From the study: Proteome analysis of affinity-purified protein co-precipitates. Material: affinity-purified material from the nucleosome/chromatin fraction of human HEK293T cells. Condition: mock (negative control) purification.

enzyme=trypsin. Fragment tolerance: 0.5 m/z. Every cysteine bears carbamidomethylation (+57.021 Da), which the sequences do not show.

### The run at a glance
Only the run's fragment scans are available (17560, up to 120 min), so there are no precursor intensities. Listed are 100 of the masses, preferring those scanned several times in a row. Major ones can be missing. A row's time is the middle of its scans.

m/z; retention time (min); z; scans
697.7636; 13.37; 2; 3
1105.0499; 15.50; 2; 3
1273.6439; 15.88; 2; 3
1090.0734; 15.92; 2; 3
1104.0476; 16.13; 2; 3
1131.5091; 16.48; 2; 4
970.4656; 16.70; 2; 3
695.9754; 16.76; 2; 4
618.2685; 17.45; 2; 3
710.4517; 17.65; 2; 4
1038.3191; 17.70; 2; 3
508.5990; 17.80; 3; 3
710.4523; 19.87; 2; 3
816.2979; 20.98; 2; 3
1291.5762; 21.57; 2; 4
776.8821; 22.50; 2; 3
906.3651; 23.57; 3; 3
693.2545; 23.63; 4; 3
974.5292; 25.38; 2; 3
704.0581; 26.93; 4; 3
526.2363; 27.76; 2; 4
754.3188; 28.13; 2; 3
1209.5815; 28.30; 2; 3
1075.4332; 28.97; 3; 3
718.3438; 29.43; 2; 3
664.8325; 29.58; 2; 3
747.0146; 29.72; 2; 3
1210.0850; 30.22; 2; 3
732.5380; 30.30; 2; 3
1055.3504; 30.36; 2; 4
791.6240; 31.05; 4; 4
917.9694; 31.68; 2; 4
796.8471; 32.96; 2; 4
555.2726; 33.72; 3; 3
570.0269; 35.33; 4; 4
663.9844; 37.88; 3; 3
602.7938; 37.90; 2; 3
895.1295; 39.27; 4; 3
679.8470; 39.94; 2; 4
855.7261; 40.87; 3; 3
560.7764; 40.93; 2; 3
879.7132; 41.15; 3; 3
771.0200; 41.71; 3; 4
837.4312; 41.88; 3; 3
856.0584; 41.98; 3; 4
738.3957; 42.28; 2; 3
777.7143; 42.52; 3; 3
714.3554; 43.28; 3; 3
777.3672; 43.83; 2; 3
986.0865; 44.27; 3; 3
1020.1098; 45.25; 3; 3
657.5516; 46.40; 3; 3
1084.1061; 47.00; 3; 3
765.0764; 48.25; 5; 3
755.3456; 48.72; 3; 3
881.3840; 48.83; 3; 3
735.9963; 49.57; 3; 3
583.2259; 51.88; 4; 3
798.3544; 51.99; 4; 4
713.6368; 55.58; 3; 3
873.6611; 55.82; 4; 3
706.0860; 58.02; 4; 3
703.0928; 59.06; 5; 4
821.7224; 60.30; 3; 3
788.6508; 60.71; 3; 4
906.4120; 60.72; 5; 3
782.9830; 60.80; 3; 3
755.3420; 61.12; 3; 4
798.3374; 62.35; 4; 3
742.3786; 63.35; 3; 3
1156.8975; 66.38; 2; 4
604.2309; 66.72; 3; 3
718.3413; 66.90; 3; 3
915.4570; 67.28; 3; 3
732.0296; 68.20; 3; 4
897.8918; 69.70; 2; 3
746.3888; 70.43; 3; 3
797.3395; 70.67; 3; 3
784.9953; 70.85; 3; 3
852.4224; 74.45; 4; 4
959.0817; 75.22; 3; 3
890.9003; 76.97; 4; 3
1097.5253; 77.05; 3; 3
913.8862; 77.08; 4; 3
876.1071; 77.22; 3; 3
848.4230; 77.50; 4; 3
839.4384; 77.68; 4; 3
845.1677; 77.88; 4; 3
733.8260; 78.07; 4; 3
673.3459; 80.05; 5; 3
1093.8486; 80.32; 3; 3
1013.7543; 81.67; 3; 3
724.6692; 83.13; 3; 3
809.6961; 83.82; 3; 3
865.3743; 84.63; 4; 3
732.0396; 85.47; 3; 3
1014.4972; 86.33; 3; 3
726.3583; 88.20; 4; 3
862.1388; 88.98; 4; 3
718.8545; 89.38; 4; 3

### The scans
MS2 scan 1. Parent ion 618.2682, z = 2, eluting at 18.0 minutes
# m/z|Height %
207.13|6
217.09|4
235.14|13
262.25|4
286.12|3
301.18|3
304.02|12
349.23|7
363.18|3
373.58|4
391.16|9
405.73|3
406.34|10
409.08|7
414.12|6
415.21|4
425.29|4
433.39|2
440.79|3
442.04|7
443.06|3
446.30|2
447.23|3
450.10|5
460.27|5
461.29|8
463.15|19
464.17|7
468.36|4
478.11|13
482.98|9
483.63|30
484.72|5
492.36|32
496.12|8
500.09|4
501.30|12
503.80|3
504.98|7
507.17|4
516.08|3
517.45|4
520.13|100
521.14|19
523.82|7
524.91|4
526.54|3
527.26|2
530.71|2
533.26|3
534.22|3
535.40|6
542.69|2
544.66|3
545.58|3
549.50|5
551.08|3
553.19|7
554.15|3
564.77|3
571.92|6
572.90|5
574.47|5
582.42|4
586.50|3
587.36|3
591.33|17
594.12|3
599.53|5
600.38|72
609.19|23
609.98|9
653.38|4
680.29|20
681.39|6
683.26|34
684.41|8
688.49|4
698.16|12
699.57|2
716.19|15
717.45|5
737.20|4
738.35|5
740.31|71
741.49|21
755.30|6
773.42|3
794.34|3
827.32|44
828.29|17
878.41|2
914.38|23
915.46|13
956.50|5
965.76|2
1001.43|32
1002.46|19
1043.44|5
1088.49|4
Explained peaks: 262.25 y2 +SR, 349.23 y3 +S, 406.34 y4 +G, 463.15 y5 +G, 520.13 y6 +G, 683.26 y7 +Y, 740.31 y8 +G, 827.32 y9 +S, 914.38 y10 +S, 1001.43 y11 +S, 501.30 y11^2, 1088.49 y12 +S, 235.14 b2 +FS, 409.08 b4 +SS, 496.12 b5 +S, 553.19 b6 +G, 716.19 b7 +Y, 773.42 b8 +G, 492.36 y11-H2O^2, 217.09 b2-H2O, 304.02 b3-H2O, 391.16 b4-H2O, 478.11 b5-H2O, 698.16 b7-H2O, 755.30 b8-H2O, 1043.44 b12-H2O, 207.13 a2, 609.19 parent-H2O^2, 464.17 y5 13C, 521.14 y6 13C, 554.15 b6 13C, 684.41 y7 13C, 741.49 y8 13C, 828.29 y9 13C, 915.46 y10 13C, 1002.46 y11 13C
First choice: FSSSSGYGGGSSR
Estimated confidence: confident, 99%
Close rivals: none

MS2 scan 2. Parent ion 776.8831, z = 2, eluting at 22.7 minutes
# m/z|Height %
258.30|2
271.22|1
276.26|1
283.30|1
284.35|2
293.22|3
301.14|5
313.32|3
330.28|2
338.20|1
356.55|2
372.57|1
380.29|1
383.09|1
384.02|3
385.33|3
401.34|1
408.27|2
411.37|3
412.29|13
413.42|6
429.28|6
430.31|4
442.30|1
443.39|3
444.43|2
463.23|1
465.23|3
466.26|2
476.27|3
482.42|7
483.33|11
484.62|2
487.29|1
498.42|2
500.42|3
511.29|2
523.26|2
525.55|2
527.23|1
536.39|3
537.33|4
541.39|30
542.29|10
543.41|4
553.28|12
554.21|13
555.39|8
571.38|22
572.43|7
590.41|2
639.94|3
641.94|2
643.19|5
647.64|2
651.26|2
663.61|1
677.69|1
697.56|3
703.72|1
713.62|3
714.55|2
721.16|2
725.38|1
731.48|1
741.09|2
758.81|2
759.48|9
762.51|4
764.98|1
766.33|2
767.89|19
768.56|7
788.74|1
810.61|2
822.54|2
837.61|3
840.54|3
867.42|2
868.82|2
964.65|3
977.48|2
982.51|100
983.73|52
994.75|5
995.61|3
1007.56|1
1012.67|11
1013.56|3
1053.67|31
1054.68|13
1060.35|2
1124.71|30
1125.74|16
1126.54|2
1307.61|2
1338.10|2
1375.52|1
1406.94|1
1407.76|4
Explained peaks: 541.39 y5, 443.39 y9^2, 982.51 y10 +P, 1053.67 y11 +A, 1124.71 y12 +A, 429.28 b4, 500.42 b5 +A, 571.38 b6 +A, 840.54 b9 +PGD, 1012.67 b11 +AT, 964.65 y10-H2O, 1407.76 y15-NH3, 313.32 b3-NH3, 411.37 b4-H2O, 412.29 b4-NH3, 482.42 b5-H2O, 483.33 b5-NH3, 553.28 b6-H2O, 651.26 b7-NH3, 554.21 b6-NH3 or y12-H2O^2, 767.89 parent-H2O^2, 542.29 y5 13C, 572.43 b6 13C, 1013.56 b11 13C, 1054.68 y11 13C, 1125.74 y12 13C
First choice: QSNVAAPGDATPPAEK
Estimated confidence: confident, 99%
Close rivals: none

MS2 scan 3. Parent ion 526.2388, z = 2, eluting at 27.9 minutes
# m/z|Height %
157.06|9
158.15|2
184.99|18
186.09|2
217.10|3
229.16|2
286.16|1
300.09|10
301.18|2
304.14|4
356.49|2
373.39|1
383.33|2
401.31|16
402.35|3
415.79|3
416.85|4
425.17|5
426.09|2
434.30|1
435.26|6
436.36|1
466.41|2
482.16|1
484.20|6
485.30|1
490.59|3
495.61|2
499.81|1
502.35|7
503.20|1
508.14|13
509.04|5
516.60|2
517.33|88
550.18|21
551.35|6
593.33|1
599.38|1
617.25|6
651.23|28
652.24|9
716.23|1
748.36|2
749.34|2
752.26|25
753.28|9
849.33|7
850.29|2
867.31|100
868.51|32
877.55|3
Explained peaks: 304.14 y2 +ER, 435.26 y3 +M, 550.18 y4 +D, 651.23 y5 +T, 752.26 y6 +T, 867.31 y7 +D, 490.59 y8^2 +L, 184.99 b2 +AL, 300.09 b3 +D, 401.31 b4 +T, 502.35 b5 +T, 617.25 b6 +D, 748.36 b7 +M, 425.17 y7-H2O^2, 484.20 b5-H2O, 157.06 a2 or y1-H2O, 517.33 parent-H2O^2, 402.35 b4 13C, 436.36 y3 13C, 485.30 b5-H2O 13C, 503.20 b5 13C, 551.35 y4 13C, 652.24 y5 13C, 753.28 y6 13C
First choice: ALDTTDMER
Estimated confidence: confident, 99%
Close rivals: none

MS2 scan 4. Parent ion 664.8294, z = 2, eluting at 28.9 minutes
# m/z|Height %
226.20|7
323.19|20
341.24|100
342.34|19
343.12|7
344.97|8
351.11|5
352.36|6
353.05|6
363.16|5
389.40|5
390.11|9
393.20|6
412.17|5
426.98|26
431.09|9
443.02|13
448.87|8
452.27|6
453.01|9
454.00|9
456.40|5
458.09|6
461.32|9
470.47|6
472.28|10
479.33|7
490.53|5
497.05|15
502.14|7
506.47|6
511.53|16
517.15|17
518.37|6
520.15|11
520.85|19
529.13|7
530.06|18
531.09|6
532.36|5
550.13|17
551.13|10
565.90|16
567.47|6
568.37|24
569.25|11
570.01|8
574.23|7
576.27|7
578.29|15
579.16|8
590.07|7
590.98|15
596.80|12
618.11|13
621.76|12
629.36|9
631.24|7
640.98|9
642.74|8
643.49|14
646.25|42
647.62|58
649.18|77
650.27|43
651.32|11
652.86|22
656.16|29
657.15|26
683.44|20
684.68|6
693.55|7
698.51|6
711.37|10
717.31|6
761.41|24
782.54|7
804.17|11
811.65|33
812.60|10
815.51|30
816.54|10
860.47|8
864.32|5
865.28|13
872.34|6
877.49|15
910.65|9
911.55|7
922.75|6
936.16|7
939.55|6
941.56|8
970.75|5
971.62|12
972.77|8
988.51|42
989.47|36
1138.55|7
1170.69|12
Explained peaks: 341.24 y3 +PPK, 568.37 y5 +VQ, 683.44 y6 +D, 811.65 y7 +K, 939.55 y8 +Q, 470.47 y8^2, 520.85 y9^2 +T, 390.11 b3 +(+42.01)-MDT, 646.25 b5 +QK, 761.41 b6 +D, 860.47 b7 +V, 988.51 b8 +Q, 226.20 y2-H2O, 452.27 y4-NH3, 1138.55 y10-NH3, 629.36 b5-NH3, 656.16 parent-H2O^2, 569.25 y5 13C, 812.60 y7 13C
First choice: (+42.01)-MDTQKDVQPPK
Estimated confidence: confident, 99%
Close rivals: none

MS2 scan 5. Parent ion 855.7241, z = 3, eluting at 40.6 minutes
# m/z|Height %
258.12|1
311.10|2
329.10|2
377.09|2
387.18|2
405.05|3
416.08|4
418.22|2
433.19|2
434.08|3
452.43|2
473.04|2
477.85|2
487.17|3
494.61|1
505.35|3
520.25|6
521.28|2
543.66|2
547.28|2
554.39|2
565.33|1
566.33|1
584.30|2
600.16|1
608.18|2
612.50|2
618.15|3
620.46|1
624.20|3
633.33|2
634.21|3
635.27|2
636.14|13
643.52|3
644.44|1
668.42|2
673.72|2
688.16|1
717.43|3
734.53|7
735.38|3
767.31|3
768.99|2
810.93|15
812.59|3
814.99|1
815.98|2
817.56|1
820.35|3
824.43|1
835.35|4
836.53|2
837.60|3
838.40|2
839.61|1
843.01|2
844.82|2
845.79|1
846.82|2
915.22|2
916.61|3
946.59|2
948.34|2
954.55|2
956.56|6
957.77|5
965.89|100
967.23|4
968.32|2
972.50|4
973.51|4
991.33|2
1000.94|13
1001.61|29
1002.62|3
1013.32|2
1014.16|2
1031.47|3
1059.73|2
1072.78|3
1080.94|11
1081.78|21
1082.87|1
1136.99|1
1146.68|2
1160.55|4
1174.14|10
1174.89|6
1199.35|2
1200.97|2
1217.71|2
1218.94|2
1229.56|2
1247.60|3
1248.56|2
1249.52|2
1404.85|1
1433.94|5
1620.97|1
Explained peaks: 433.19 y5, 520.25 y6 +S, 633.33 y7 +I, 835.35 y9 +TT, 972.50 y10 +H, 1160.55 y12 +TS, 1247.60 y13 +S, 965.89 y20^2, 1000.94 y21^2 +A, 1080.94 y22^2 +C, 1174.14 y24^2 +GE, 405.05 b4, 636.14 b6 +CA, 916.61 b18^2, 956.56 y20-H2O^2, 387.18 b4-H2O, 618.15 b6-H2O, 608.18 a6, 521.28 y6 13C, 836.53 y9 13C, 1248.56 y13 13C
First choice: MSGECAPNVSVSVSTSHTTISGGGSR
Estimated confidence: confident, 99%
Close rivals: none

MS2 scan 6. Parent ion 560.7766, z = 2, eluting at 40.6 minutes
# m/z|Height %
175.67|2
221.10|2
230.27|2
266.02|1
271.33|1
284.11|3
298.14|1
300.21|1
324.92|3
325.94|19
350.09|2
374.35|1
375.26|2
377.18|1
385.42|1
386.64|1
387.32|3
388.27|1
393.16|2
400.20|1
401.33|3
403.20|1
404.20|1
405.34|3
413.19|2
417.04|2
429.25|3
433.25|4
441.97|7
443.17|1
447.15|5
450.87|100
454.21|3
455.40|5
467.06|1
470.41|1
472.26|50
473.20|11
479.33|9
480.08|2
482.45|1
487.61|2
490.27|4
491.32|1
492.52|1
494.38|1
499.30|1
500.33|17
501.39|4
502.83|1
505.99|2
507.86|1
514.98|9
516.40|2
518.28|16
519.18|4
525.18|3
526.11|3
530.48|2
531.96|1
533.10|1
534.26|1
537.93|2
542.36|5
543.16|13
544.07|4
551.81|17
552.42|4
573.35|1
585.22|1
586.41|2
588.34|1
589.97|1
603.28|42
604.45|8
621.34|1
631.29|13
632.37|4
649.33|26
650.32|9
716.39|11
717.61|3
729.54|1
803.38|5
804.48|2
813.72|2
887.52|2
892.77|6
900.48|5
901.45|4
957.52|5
Explained peaks: 472.26 y5, 603.28 y6 +M, 716.39 y7 +L, 900.48 y9 +PS, 450.87 y9^2, 479.33 y10^2 +G, 405.34 b4, 518.28 b5 +L, 649.33 b6 +M, 454.21 y5-H2O, 387.32 b4-H2O, 500.33 b5-H2O, 631.29 b6-H2O, 490.27 a5, 551.81 parent-H2O^2, 388.27 b4-H2O 13C, 473.20 y5 13C, 501.39 b5-H2O 13C, 519.18 b5 13C, 604.45 y6 13C, 632.37 b6-H2O 13C, 650.32 b6 13C, 901.45 y9 13C
First choice: YGPSLMPGGNK
Estimated confidence: confident, 99%
Close rivals: none

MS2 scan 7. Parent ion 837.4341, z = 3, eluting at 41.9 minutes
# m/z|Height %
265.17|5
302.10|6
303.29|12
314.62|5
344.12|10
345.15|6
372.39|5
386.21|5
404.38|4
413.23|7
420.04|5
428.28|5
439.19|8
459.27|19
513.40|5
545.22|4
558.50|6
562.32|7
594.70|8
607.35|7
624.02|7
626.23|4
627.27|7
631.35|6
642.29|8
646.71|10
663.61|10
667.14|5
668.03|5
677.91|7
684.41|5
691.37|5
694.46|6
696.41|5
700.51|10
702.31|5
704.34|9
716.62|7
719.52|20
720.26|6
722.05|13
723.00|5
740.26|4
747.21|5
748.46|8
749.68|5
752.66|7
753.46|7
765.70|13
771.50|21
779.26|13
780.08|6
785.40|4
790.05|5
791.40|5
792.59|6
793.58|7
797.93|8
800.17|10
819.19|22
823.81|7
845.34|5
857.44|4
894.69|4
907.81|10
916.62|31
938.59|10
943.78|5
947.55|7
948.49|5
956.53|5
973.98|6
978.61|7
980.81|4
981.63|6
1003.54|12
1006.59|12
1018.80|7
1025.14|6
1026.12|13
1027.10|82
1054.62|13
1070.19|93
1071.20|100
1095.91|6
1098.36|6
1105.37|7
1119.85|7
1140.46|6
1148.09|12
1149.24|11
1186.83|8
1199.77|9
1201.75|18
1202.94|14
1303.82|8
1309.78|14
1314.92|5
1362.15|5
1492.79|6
Explained peaks: 404.38 y4, 916.62 y9, 1201.75 y12 +PTS, 1070.19 y22^2, 1119.85 y23^2 +V, 1148.09 y24^2 +G, 372.39 b4, 459.27 b5 +S, 1054.62 b11, 1309.78 b14 +PGT, 704.34 b15^2 +P, 797.93 b17^2 +TS, 696.41 b8-H2O, 1003.54 y10 or b21^2, 1202.94 y12 13C
First choice: NTGVSPASRPSPGTPTSPSNLTSGLK
Estimated confidence: fairly confident, 90%
Close rivals: none

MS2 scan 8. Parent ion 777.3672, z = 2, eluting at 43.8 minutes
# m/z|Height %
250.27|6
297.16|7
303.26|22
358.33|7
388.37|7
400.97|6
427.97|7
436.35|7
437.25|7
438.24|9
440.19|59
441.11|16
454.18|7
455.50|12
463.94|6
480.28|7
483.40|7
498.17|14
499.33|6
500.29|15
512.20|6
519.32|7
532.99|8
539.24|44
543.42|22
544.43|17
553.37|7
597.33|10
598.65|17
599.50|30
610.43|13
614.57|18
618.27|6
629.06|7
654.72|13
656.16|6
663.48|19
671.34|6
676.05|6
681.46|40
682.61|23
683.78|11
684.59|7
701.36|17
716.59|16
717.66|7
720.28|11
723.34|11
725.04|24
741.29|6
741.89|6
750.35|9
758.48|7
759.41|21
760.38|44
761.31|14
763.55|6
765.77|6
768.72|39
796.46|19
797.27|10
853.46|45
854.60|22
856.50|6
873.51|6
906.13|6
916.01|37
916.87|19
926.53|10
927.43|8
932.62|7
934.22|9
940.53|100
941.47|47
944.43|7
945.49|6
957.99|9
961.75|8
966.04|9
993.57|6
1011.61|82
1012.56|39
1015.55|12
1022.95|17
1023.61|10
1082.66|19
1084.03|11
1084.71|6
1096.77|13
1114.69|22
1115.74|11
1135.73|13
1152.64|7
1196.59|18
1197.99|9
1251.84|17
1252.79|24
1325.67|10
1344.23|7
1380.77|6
Explained peaks: 303.26 y2 +QR, 440.19 y3 +H, 539.24 y4 +V, 610.43 y5 +A, 681.46 y6 +A, 796.46 y7 +D, 853.46 y8 +G, 940.53 y9 +S, 1011.61 y10 +A, 1082.66 y11 +A, 1196.59 y12 +N, 1325.67 y13 +E, 358.33 b3 +DLE, 543.42 b5 +NA, 701.36 b7 +AS, 758.48 b8 +G, 873.51 b9 +D, 944.43 b10 +A, 1015.55 b11 +A, 1114.69 b12 +V, 993.57 y10-H2O, 454.18 b4-H2O, 597.33 b6-NH3, 741.29 b8-NH3, 856.50 b9-NH3, 926.53 b10-H2O, 663.48 y6-H2O or y13^2, 768.72 parent-H2O^2, 441.11 y3 13C, 682.61 y6 13C, 797.27 y7 13C, 854.60 y8 13C, 941.47 y9 13C, 1012.56 y10 13C, 1115.74 b12 13C
First choice: DLENAASGDAAVHQR
Estimated confidence: confident, 99%
Close rivals: none

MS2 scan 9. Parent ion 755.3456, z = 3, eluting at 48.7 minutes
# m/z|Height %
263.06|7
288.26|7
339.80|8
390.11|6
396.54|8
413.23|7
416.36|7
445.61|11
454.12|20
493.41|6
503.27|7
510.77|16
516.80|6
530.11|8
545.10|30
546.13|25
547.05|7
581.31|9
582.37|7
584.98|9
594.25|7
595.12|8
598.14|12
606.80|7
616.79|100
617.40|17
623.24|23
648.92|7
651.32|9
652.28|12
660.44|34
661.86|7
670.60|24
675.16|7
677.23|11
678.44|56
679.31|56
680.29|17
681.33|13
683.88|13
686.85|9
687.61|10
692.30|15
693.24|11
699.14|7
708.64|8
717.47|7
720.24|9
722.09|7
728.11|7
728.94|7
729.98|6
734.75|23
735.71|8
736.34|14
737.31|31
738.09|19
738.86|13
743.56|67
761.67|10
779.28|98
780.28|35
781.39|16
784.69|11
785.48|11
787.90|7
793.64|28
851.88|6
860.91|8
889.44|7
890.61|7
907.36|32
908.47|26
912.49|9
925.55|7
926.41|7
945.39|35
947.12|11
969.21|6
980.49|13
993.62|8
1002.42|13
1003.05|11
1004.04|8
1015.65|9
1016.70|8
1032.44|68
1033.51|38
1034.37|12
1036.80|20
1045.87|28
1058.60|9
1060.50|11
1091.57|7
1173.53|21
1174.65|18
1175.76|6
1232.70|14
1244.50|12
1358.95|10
Explained peaks: 288.26 y2 +IR, 545.10 y4 +EQ, 692.30 y5 +M(+15.99), 779.28 y6 +S, 390.11 y6^2, 907.36 y7 +Q, 454.12 y7^2, 510.77 y8^2 +L, 616.79 y10^2 +PD, 660.44 y11^2 +S, 581.31 b4, 945.39 b8, 1032.44 b9 +S, 516.80 b9^2, 1244.50 b11 +PD, 623.24 b11^2, 679.31 b12^2 +L, 743.56 b13^2 +Q, 1045.87 b18^2, 889.44 y7-H2O, 736.34 y13-H2O^2, 1002.42 y17^2 or y8-H2O, 780.28 y6 13C, 1033.51 b9 13C
First choice: IFCCHGGLSPDLQSM(+15.99)EQIR
Estimated confidence: confident, 99%
Close rivals: none

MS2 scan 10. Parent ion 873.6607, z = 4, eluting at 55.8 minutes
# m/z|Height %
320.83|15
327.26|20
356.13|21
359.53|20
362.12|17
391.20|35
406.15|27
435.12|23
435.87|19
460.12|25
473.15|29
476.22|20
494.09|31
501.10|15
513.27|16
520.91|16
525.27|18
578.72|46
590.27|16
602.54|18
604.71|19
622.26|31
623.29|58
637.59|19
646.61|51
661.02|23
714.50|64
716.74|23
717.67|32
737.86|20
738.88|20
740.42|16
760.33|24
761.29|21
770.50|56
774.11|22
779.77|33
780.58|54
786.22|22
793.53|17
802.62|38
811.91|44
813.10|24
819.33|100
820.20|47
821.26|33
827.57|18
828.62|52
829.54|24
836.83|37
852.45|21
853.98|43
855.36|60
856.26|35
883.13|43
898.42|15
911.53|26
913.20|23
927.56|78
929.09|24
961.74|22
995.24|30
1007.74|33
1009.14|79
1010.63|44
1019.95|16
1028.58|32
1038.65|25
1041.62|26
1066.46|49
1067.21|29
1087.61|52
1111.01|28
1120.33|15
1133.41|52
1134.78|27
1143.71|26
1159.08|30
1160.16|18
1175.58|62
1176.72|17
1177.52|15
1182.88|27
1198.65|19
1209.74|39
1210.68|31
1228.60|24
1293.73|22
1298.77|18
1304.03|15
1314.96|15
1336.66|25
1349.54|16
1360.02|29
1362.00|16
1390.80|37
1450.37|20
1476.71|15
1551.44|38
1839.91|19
Explained peaks: 1041.62 y10, 819.33 y16^2, 1066.46 y20^2, 1159.08 y21^2 +W, 1209.74 y22^2 +T, 327.26 b3 +LNV, 602.54 b5 +FK, 1175.58 b10, 1476.71 b12 +WD, 738.88 b12^2, 1133.41 b19^2, 852.45 y8-NH3, 1176.72 b10 13C
First choice: LNVFKNDQDTWDYTNPNLSGQGDPGSNPNKR
Estimated confidence: fairly confident, 90%
Close rivals: none

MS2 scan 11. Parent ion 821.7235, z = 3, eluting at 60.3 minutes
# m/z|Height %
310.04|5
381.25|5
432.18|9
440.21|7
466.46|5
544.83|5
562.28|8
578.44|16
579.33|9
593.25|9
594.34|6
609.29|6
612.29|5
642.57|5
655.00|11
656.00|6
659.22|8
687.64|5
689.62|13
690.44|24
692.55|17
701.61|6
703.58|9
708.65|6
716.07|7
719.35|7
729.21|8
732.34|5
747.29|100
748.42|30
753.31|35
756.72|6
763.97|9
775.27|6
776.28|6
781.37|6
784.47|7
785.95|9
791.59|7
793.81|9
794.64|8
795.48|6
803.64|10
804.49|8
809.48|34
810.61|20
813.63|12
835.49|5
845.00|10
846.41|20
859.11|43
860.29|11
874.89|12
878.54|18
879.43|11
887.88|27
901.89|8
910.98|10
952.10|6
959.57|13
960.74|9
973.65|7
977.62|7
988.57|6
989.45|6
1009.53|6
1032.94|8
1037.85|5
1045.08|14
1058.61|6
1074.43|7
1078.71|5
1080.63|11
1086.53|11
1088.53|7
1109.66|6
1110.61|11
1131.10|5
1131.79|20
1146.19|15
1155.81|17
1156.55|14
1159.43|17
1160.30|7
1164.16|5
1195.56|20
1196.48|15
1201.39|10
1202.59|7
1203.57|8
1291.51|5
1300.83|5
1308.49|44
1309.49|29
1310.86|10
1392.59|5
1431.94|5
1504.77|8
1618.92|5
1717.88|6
Explained peaks: 432.18 y4, 690.44 y6 +EE, 747.29 y7 +G, 846.41 y8 +V, 959.57 y9 +L, 1058.61 y10 +V, 1155.81 y11 +P, 578.44 y11^2, 692.55 y13^2 +DL, 756.72 y14^2 +Q, 1110.61 y21^2, 1080.63 b11, 1195.56 b12 +D, 1308.49 b13 +L, 655.00 b13^2, 703.58 b14^2 +P, 1504.77 b15 +V, 753.31 b15^2, 809.48 b16^2 +L, 859.11 b17^2 +V, 887.88 b18^2 +G, 952.10 b19^2 +E, 1045.08 b21^2 +EG, 1109.66 b22^2 +E, 1159.43 b23^2 +V, 878.54 b18-H2O^2, 748.42 y7 13C, 960.74 y9 13C, 1196.48 b12 13C, 1309.49 b13 13C
First choice: VGSSSSESCAQDLPVLVGEEGEVK
Estimated confidence: confident, 99%
Close rivals: none

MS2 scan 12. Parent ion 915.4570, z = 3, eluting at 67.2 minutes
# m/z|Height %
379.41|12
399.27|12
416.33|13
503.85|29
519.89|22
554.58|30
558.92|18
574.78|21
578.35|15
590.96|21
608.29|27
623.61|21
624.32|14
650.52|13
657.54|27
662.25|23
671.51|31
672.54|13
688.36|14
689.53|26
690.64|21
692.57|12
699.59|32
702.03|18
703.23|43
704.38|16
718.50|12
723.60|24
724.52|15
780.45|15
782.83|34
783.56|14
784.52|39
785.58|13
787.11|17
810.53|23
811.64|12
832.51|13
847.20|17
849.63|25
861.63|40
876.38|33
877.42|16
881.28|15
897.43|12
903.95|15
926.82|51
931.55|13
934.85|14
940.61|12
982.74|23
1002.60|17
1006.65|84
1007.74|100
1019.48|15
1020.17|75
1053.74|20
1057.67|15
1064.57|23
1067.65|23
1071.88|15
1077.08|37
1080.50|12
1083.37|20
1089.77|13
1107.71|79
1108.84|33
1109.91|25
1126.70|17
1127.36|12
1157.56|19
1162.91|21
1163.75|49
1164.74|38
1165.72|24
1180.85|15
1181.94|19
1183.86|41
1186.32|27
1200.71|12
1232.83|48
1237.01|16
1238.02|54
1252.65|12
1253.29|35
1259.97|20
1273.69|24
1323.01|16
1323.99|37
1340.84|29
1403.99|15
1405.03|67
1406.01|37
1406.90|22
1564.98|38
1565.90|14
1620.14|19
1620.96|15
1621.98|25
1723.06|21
Explained peaks: 416.33 y4, 723.60 y7 +HAV, 780.45 y8 +G, 1006.65 y10 +PE, 1107.71 y11 +T, 554.58 y11^2, 1405.03 y14 +PAE, 703.23 y14^2, 1564.98 y15 +C, 782.83 y15^2, 832.51 y16^2 +V, 926.82 y18^2 +GM, 1019.48 y19^2 +W, 1126.70 y21^2 +TL, 1183.86 y22^2 +N, 379.41 b3 +QLH, 1180.85 b10, 590.96 b10^2, 1340.84 b11 +C, 1089.77 y11-H2O, 689.53 b6-H2O, 1064.57 b9-NH3, 1108.84 y11 13C, 1406.01 y14 13C, 1565.90 y15 13C
First choice: QLHNTLWGMVCPAETPEGHAVGLVK
Estimated confidence: confident, 99%
Close rivals: none

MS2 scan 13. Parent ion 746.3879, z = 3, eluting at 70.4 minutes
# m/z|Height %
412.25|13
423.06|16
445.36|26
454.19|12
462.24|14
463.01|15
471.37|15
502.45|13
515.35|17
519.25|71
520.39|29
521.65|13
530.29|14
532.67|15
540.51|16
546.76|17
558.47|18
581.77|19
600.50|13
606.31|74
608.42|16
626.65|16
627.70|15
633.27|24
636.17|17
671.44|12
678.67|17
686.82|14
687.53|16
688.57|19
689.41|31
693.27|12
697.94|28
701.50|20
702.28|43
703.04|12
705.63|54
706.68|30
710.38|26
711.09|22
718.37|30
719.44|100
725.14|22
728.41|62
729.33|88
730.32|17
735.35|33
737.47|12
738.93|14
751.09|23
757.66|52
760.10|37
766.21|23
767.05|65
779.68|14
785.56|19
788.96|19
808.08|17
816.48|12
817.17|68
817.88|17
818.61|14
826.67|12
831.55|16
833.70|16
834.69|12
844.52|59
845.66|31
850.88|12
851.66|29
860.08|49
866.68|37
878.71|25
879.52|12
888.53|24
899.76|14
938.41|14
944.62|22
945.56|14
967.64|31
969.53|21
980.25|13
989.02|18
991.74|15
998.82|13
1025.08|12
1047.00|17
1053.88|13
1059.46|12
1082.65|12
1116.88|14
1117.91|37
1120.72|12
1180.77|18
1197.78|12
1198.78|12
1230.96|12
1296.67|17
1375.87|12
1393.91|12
Explained peaks: 462.24 y4, 519.25 y5 +G, 606.31 y6 +S, 719.44 y7 +I, 866.68 y8 +F, 967.64 y9 +T, 1082.65 y10 +D, 1296.67 y12 +VD, 991.74 y19^2, 757.66 b7, 844.52 b8 +S, 423.06 b8^2, 471.37 b9^2 +P, 636.17 b12^2 +VDD, 760.10 b14^2 +TF, 860.08 b16^2 +IS, 888.53 b17^2 +G, 608.42 b6-H2O, 816.48 b15^2 or a8, 520.39 y5 13C, 845.66 b8 13C
First choice: RVVALSMSPVDDTFISGSLDK
Estimated confidence: confident, 99%
Close rivals: none

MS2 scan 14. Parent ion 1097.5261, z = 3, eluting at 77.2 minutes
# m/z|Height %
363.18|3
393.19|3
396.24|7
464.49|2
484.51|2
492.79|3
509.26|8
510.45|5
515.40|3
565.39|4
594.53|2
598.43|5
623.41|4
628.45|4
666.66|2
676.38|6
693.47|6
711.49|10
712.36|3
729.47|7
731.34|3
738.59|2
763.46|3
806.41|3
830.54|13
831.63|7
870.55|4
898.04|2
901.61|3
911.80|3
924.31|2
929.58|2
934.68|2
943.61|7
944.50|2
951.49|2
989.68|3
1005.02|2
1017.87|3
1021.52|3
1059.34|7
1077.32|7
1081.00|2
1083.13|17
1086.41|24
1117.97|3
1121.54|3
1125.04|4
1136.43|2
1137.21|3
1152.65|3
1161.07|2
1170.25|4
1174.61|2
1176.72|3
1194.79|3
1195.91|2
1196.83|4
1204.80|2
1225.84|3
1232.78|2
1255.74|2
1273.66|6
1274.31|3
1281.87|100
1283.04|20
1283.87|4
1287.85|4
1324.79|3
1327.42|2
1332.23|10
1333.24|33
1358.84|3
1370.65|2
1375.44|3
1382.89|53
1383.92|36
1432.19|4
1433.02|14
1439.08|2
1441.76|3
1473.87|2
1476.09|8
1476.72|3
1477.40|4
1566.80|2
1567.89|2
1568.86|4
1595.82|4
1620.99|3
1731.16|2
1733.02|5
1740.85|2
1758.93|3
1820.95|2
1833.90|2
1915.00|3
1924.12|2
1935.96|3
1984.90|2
Explained peaks: 830.54 y7, 943.61 y8 +L, 870.55 y15^2, 1281.87 y22^2, 1332.23 y23^2 +T, 1382.89 y24^2 +T, 1432.19 y25^2 +V, 1476.09 y26^2 +S, 628.45 b6, 729.47 b7 +T, 989.68 b9 +PY, 1176.72 y10-NH3, 509.26 b5-H2O, 711.49 b7-H2O, 1086.41 b10-NH3 or y19-NH3^2, 831.63 y7 13C, 944.50 y8 13C
First choice: LNLSVTTPYNADFDGDEMNLHLPQSLETR
Estimated confidence: confident, 99%
Close rivals: none

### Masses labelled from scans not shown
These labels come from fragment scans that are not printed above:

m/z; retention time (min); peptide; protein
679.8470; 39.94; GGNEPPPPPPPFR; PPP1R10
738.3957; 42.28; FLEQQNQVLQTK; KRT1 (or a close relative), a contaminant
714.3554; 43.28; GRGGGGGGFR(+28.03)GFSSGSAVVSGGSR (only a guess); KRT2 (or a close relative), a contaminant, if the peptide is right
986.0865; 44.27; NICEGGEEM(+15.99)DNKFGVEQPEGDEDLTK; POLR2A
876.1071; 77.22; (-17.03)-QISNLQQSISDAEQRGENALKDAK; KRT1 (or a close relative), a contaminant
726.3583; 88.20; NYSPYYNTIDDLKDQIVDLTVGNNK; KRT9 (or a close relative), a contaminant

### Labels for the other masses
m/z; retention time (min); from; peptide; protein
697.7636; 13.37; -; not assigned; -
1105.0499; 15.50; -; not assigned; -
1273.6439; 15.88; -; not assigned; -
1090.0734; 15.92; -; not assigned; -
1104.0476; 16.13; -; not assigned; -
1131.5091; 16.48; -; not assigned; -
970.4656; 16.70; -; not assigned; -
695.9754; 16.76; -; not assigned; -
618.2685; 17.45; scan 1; FSSSSGYGGGSSR; KRT9 (or a close relative), a contaminant
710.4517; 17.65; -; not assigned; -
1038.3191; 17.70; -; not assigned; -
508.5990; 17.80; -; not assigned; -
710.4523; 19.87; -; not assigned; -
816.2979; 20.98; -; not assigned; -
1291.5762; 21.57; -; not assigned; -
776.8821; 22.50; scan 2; QSNVAAPGDATPPAEK; PPP1R10
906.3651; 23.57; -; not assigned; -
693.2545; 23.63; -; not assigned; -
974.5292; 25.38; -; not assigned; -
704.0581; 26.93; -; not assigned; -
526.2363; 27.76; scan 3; ALDTTDMER; SUPT6H
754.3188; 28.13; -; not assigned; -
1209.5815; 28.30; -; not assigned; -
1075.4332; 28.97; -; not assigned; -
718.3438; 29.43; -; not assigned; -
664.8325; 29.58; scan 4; (+42.01)-MDTQKDVQPPK; POLR2K
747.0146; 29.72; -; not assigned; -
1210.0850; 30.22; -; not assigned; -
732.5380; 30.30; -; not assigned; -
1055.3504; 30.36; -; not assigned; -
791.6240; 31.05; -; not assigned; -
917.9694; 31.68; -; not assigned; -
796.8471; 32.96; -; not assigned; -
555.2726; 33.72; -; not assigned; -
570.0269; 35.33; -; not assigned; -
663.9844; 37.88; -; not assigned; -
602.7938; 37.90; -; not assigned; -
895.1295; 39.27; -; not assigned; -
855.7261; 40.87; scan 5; MSGECAPNVSVSVSTSHTTISGGGSR; KRT1 (or a close relative), a contaminant
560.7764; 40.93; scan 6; YGPSLMPGGNK; PGD
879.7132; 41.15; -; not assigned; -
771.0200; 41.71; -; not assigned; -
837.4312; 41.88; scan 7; NTGVSPASRPSPGTPTSPSNLTSGLK; RPRD2
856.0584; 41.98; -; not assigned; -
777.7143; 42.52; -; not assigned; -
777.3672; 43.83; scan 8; DLENAASGDAAVHQR; RPRD1A
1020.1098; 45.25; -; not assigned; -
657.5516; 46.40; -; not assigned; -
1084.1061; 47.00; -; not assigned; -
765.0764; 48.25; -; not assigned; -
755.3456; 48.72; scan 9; IFCCHGGLSPDLQSM(+15.99)EQIR; PPP1CA (or a close relative)
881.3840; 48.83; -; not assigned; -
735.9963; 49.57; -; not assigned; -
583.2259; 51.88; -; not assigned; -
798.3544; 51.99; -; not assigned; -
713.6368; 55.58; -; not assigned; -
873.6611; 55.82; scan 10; LNVFKNDQDTWDYTNPNLSGQGDPGSNPNKR; HNRNPL
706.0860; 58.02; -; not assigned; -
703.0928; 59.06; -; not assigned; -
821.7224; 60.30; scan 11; VGSSSSESCAQDLPVLVGEEGEVK; SCAF11
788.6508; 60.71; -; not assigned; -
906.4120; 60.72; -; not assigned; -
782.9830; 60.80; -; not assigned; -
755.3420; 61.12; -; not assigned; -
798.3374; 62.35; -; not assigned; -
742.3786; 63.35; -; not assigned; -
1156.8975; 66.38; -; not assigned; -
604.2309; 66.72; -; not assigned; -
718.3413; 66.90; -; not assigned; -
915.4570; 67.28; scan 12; QLHNTLWGMVCPAETPEGHAVGLVK; POLR2B
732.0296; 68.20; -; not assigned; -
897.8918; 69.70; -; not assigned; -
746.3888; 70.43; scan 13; RVVALSMSPVDDTFISGSLDK; WDR82
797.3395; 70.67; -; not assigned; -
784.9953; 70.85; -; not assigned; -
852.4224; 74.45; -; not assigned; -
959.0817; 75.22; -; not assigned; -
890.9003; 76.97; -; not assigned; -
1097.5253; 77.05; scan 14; LNLSVTTPYNADFDGDEMNLHLPQSLETR; POLR2A
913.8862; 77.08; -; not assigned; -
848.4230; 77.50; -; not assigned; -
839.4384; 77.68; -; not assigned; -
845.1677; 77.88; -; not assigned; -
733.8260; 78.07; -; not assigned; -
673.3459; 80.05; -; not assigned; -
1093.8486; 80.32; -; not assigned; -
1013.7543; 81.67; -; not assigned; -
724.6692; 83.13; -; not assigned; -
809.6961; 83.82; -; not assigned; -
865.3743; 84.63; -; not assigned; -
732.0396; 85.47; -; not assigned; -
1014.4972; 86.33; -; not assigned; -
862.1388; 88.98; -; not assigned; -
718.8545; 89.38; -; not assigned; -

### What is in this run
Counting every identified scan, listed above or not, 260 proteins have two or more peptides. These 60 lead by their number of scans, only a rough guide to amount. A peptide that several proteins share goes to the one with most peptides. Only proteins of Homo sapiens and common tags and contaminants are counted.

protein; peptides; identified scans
DNA-directed RNA polymerase II subunit RPB1 (POLR2A, P24928); 129; 245
Trypsin (P00761, Sus scrofa), a common contaminant; 21; 231
Transcription elongation factor SPT6 (SUPT6H, Q7KZ85); 112; 210
Regulation of nuclear pre-mRNA domain-containing protein 1A (RPRD1A, Q96P16); 51; 202
DNA-directed RNA polymerase II subunit RPB2 (POLR2B, P30876); 77; 169
Transcription elongation factor SPT5 (SUPT5H, O00267); 69; 133
Keratin, type II cytoskeletal 1 (KRT1, P04264), a common contaminant; 59; 125
Keratin, type I cytoskeletal 9 (KRT9, P35527), a common contaminant; 55; 124
FACT complex subunit SPT16 (SUPT16H, Q9Y5B9); 47; 66
Keratin, type II cytoskeletal 2 epidermal (KRT2, P35908), a common contaminant; 48; 65
Keratin, type I cytoskeletal 10 (KRT10, P13645), a common contaminant; 37; 58
PHD finger protein 3 (PHF3, Q92576); 47; 55
6-phosphogluconate dehydrogenase, decarboxylating (PGD, P52209); 28; 54
ATP-dependent DNA helicase Q5 (RECQL5, O94762); 36; 47
Desmoplakin (DSP, P15924); 38; 46
Serine/threonine-protein phosphatase 1 regulatory subunit 10 (PPP1R10, Q96QC0); 27; 46
Regulation of nuclear pre-mRNA domain-containing protein 2 (RPRD2, Q5VT52); 32; 43
Protein IWS1 homolog (IWS1, Q96ST2); 27; 43
Hornerin (HRNR, Q86YZ3), a common contaminant; 27; 41
Keratin, type I cytoskeletal 14 (KRT14, P02533), a common contaminant; 26; 41
Pre-mRNA cleavage complex 2 protein Pcf11 (PCF11, O94913); 33; 40
Non-POU domain-containing octamer-binding protein (NONO, Q15233); 18; 39
Parafibromin (CDC73, Q6P1J9); 28; 38
Keratin, type II cytoskeletal 5 (KRT5, P13647), a common contaminant; 24; 37
Heterogeneous nuclear ribonucleoprotein M (HNRNPM, P52272); 25; 36
RNA polymerase II-associated factor 1 homolog (PAF1, Q8N7H5); 21; 33
FACT complex subunit SSRP1 (SSRP1, Q08945); 21; 31
DNA-directed RNA polymerases I, II, and III subunit RPABC1 (POLR2E, P19388); 15; 31
Transcription termination factor 2 (TTF2, Q9UNY4); 25; 28
Albumin (ALB, P02768); 23; 27
Polymerase delta-interacting protein 3 (POLDIP3, Q9BY77); 19; 26
Protein SCAF11 (SCAF11, Q99590); 21; 25
Heat shock 70 kDa protein 1A (HSPA1A, P0DMV8); 20; 25
Splicing factor, proline- and glutamine-rich (SFPQ, P23246); 20; 25
Actin, cytoplasmic 2 (ACTG1, P63261); 16; 24
Serine/threonine-protein phosphatase PP1-alpha catalytic subunit (PPP1CA, P62136); 16; 24
DNA-directed RNA polymerase II subunit RPB7 (POLR2G, P62487); 12; 24
DNA-directed RNA polymerase II subunit RPB3 (POLR2C, P19387); 14; 22
Heat shock cognate 71 kDa protein (HSPA8, P11142); 16; 20
TOX high mobility group box family member 4 (TOX4, O94842); 15; 20
Keratin, type II cytoskeletal 4 (KRT4, P19013), a common contaminant; 14; 20
Regulation of nuclear pre-mRNA domain-containing protein 1B (RPRD1B, Q9NQG5); 13; 20
Desmoglein-1 (DSG1, Q02413), a common contaminant; 13; 20
Keratin, type II cytoskeletal 6C (KRT6C, P48668) (or a close relative), a common contaminant; 13; 18
Histone H4 (H4C1, P62805); 10; 18
WD repeat-containing protein 82 (WDR82, Q6UXN9); 9; 18
Junction plakoglobin (JUP, P14923); 15; 16
RNA polymerase-associated protein CTR9 homolog (CTR9, Q6PD62); 13; 16
Heterogeneous nuclear ribonucleoprotein H (HNRNPH1, P31943); 11; 16
Cleavage and polyadenylation specificity factor subunit 6 (CPSF6, Q16630); 11; 16
DNA-directed RNA polymerases I, II, and III subunit RPABC3 (POLR2H, P52434); 10; 16
Probable ATP-dependent RNA helicase DDX17 (DDX17, Q92841); 14; 15
RNA-binding motif protein, X chromosome (RBMX, P38159); 11; 15
Keratin, type I cytoskeletal 16 (KRT16, P08779), a common contaminant; 10; 14
DNA-directed RNA polymerase II subunit RPB9 (POLR2I, P36954); 9; 14
DNA-directed RNA polymerase II subunit RPB11-a (POLR2J, P52435); 8; 14
DNA-directed RNA polymerase II subunit RPB4 (POLR2D, O15514); 9; 13
Protein Jade-1 (JADE1, Q6IE81); 10; 12
Histone H2B type 3-B (H2BC26, Q8N257) (or a close relative); 7; 12
Superkiller complex protein 8 (SKIC8, Q9GZS3); 7; 12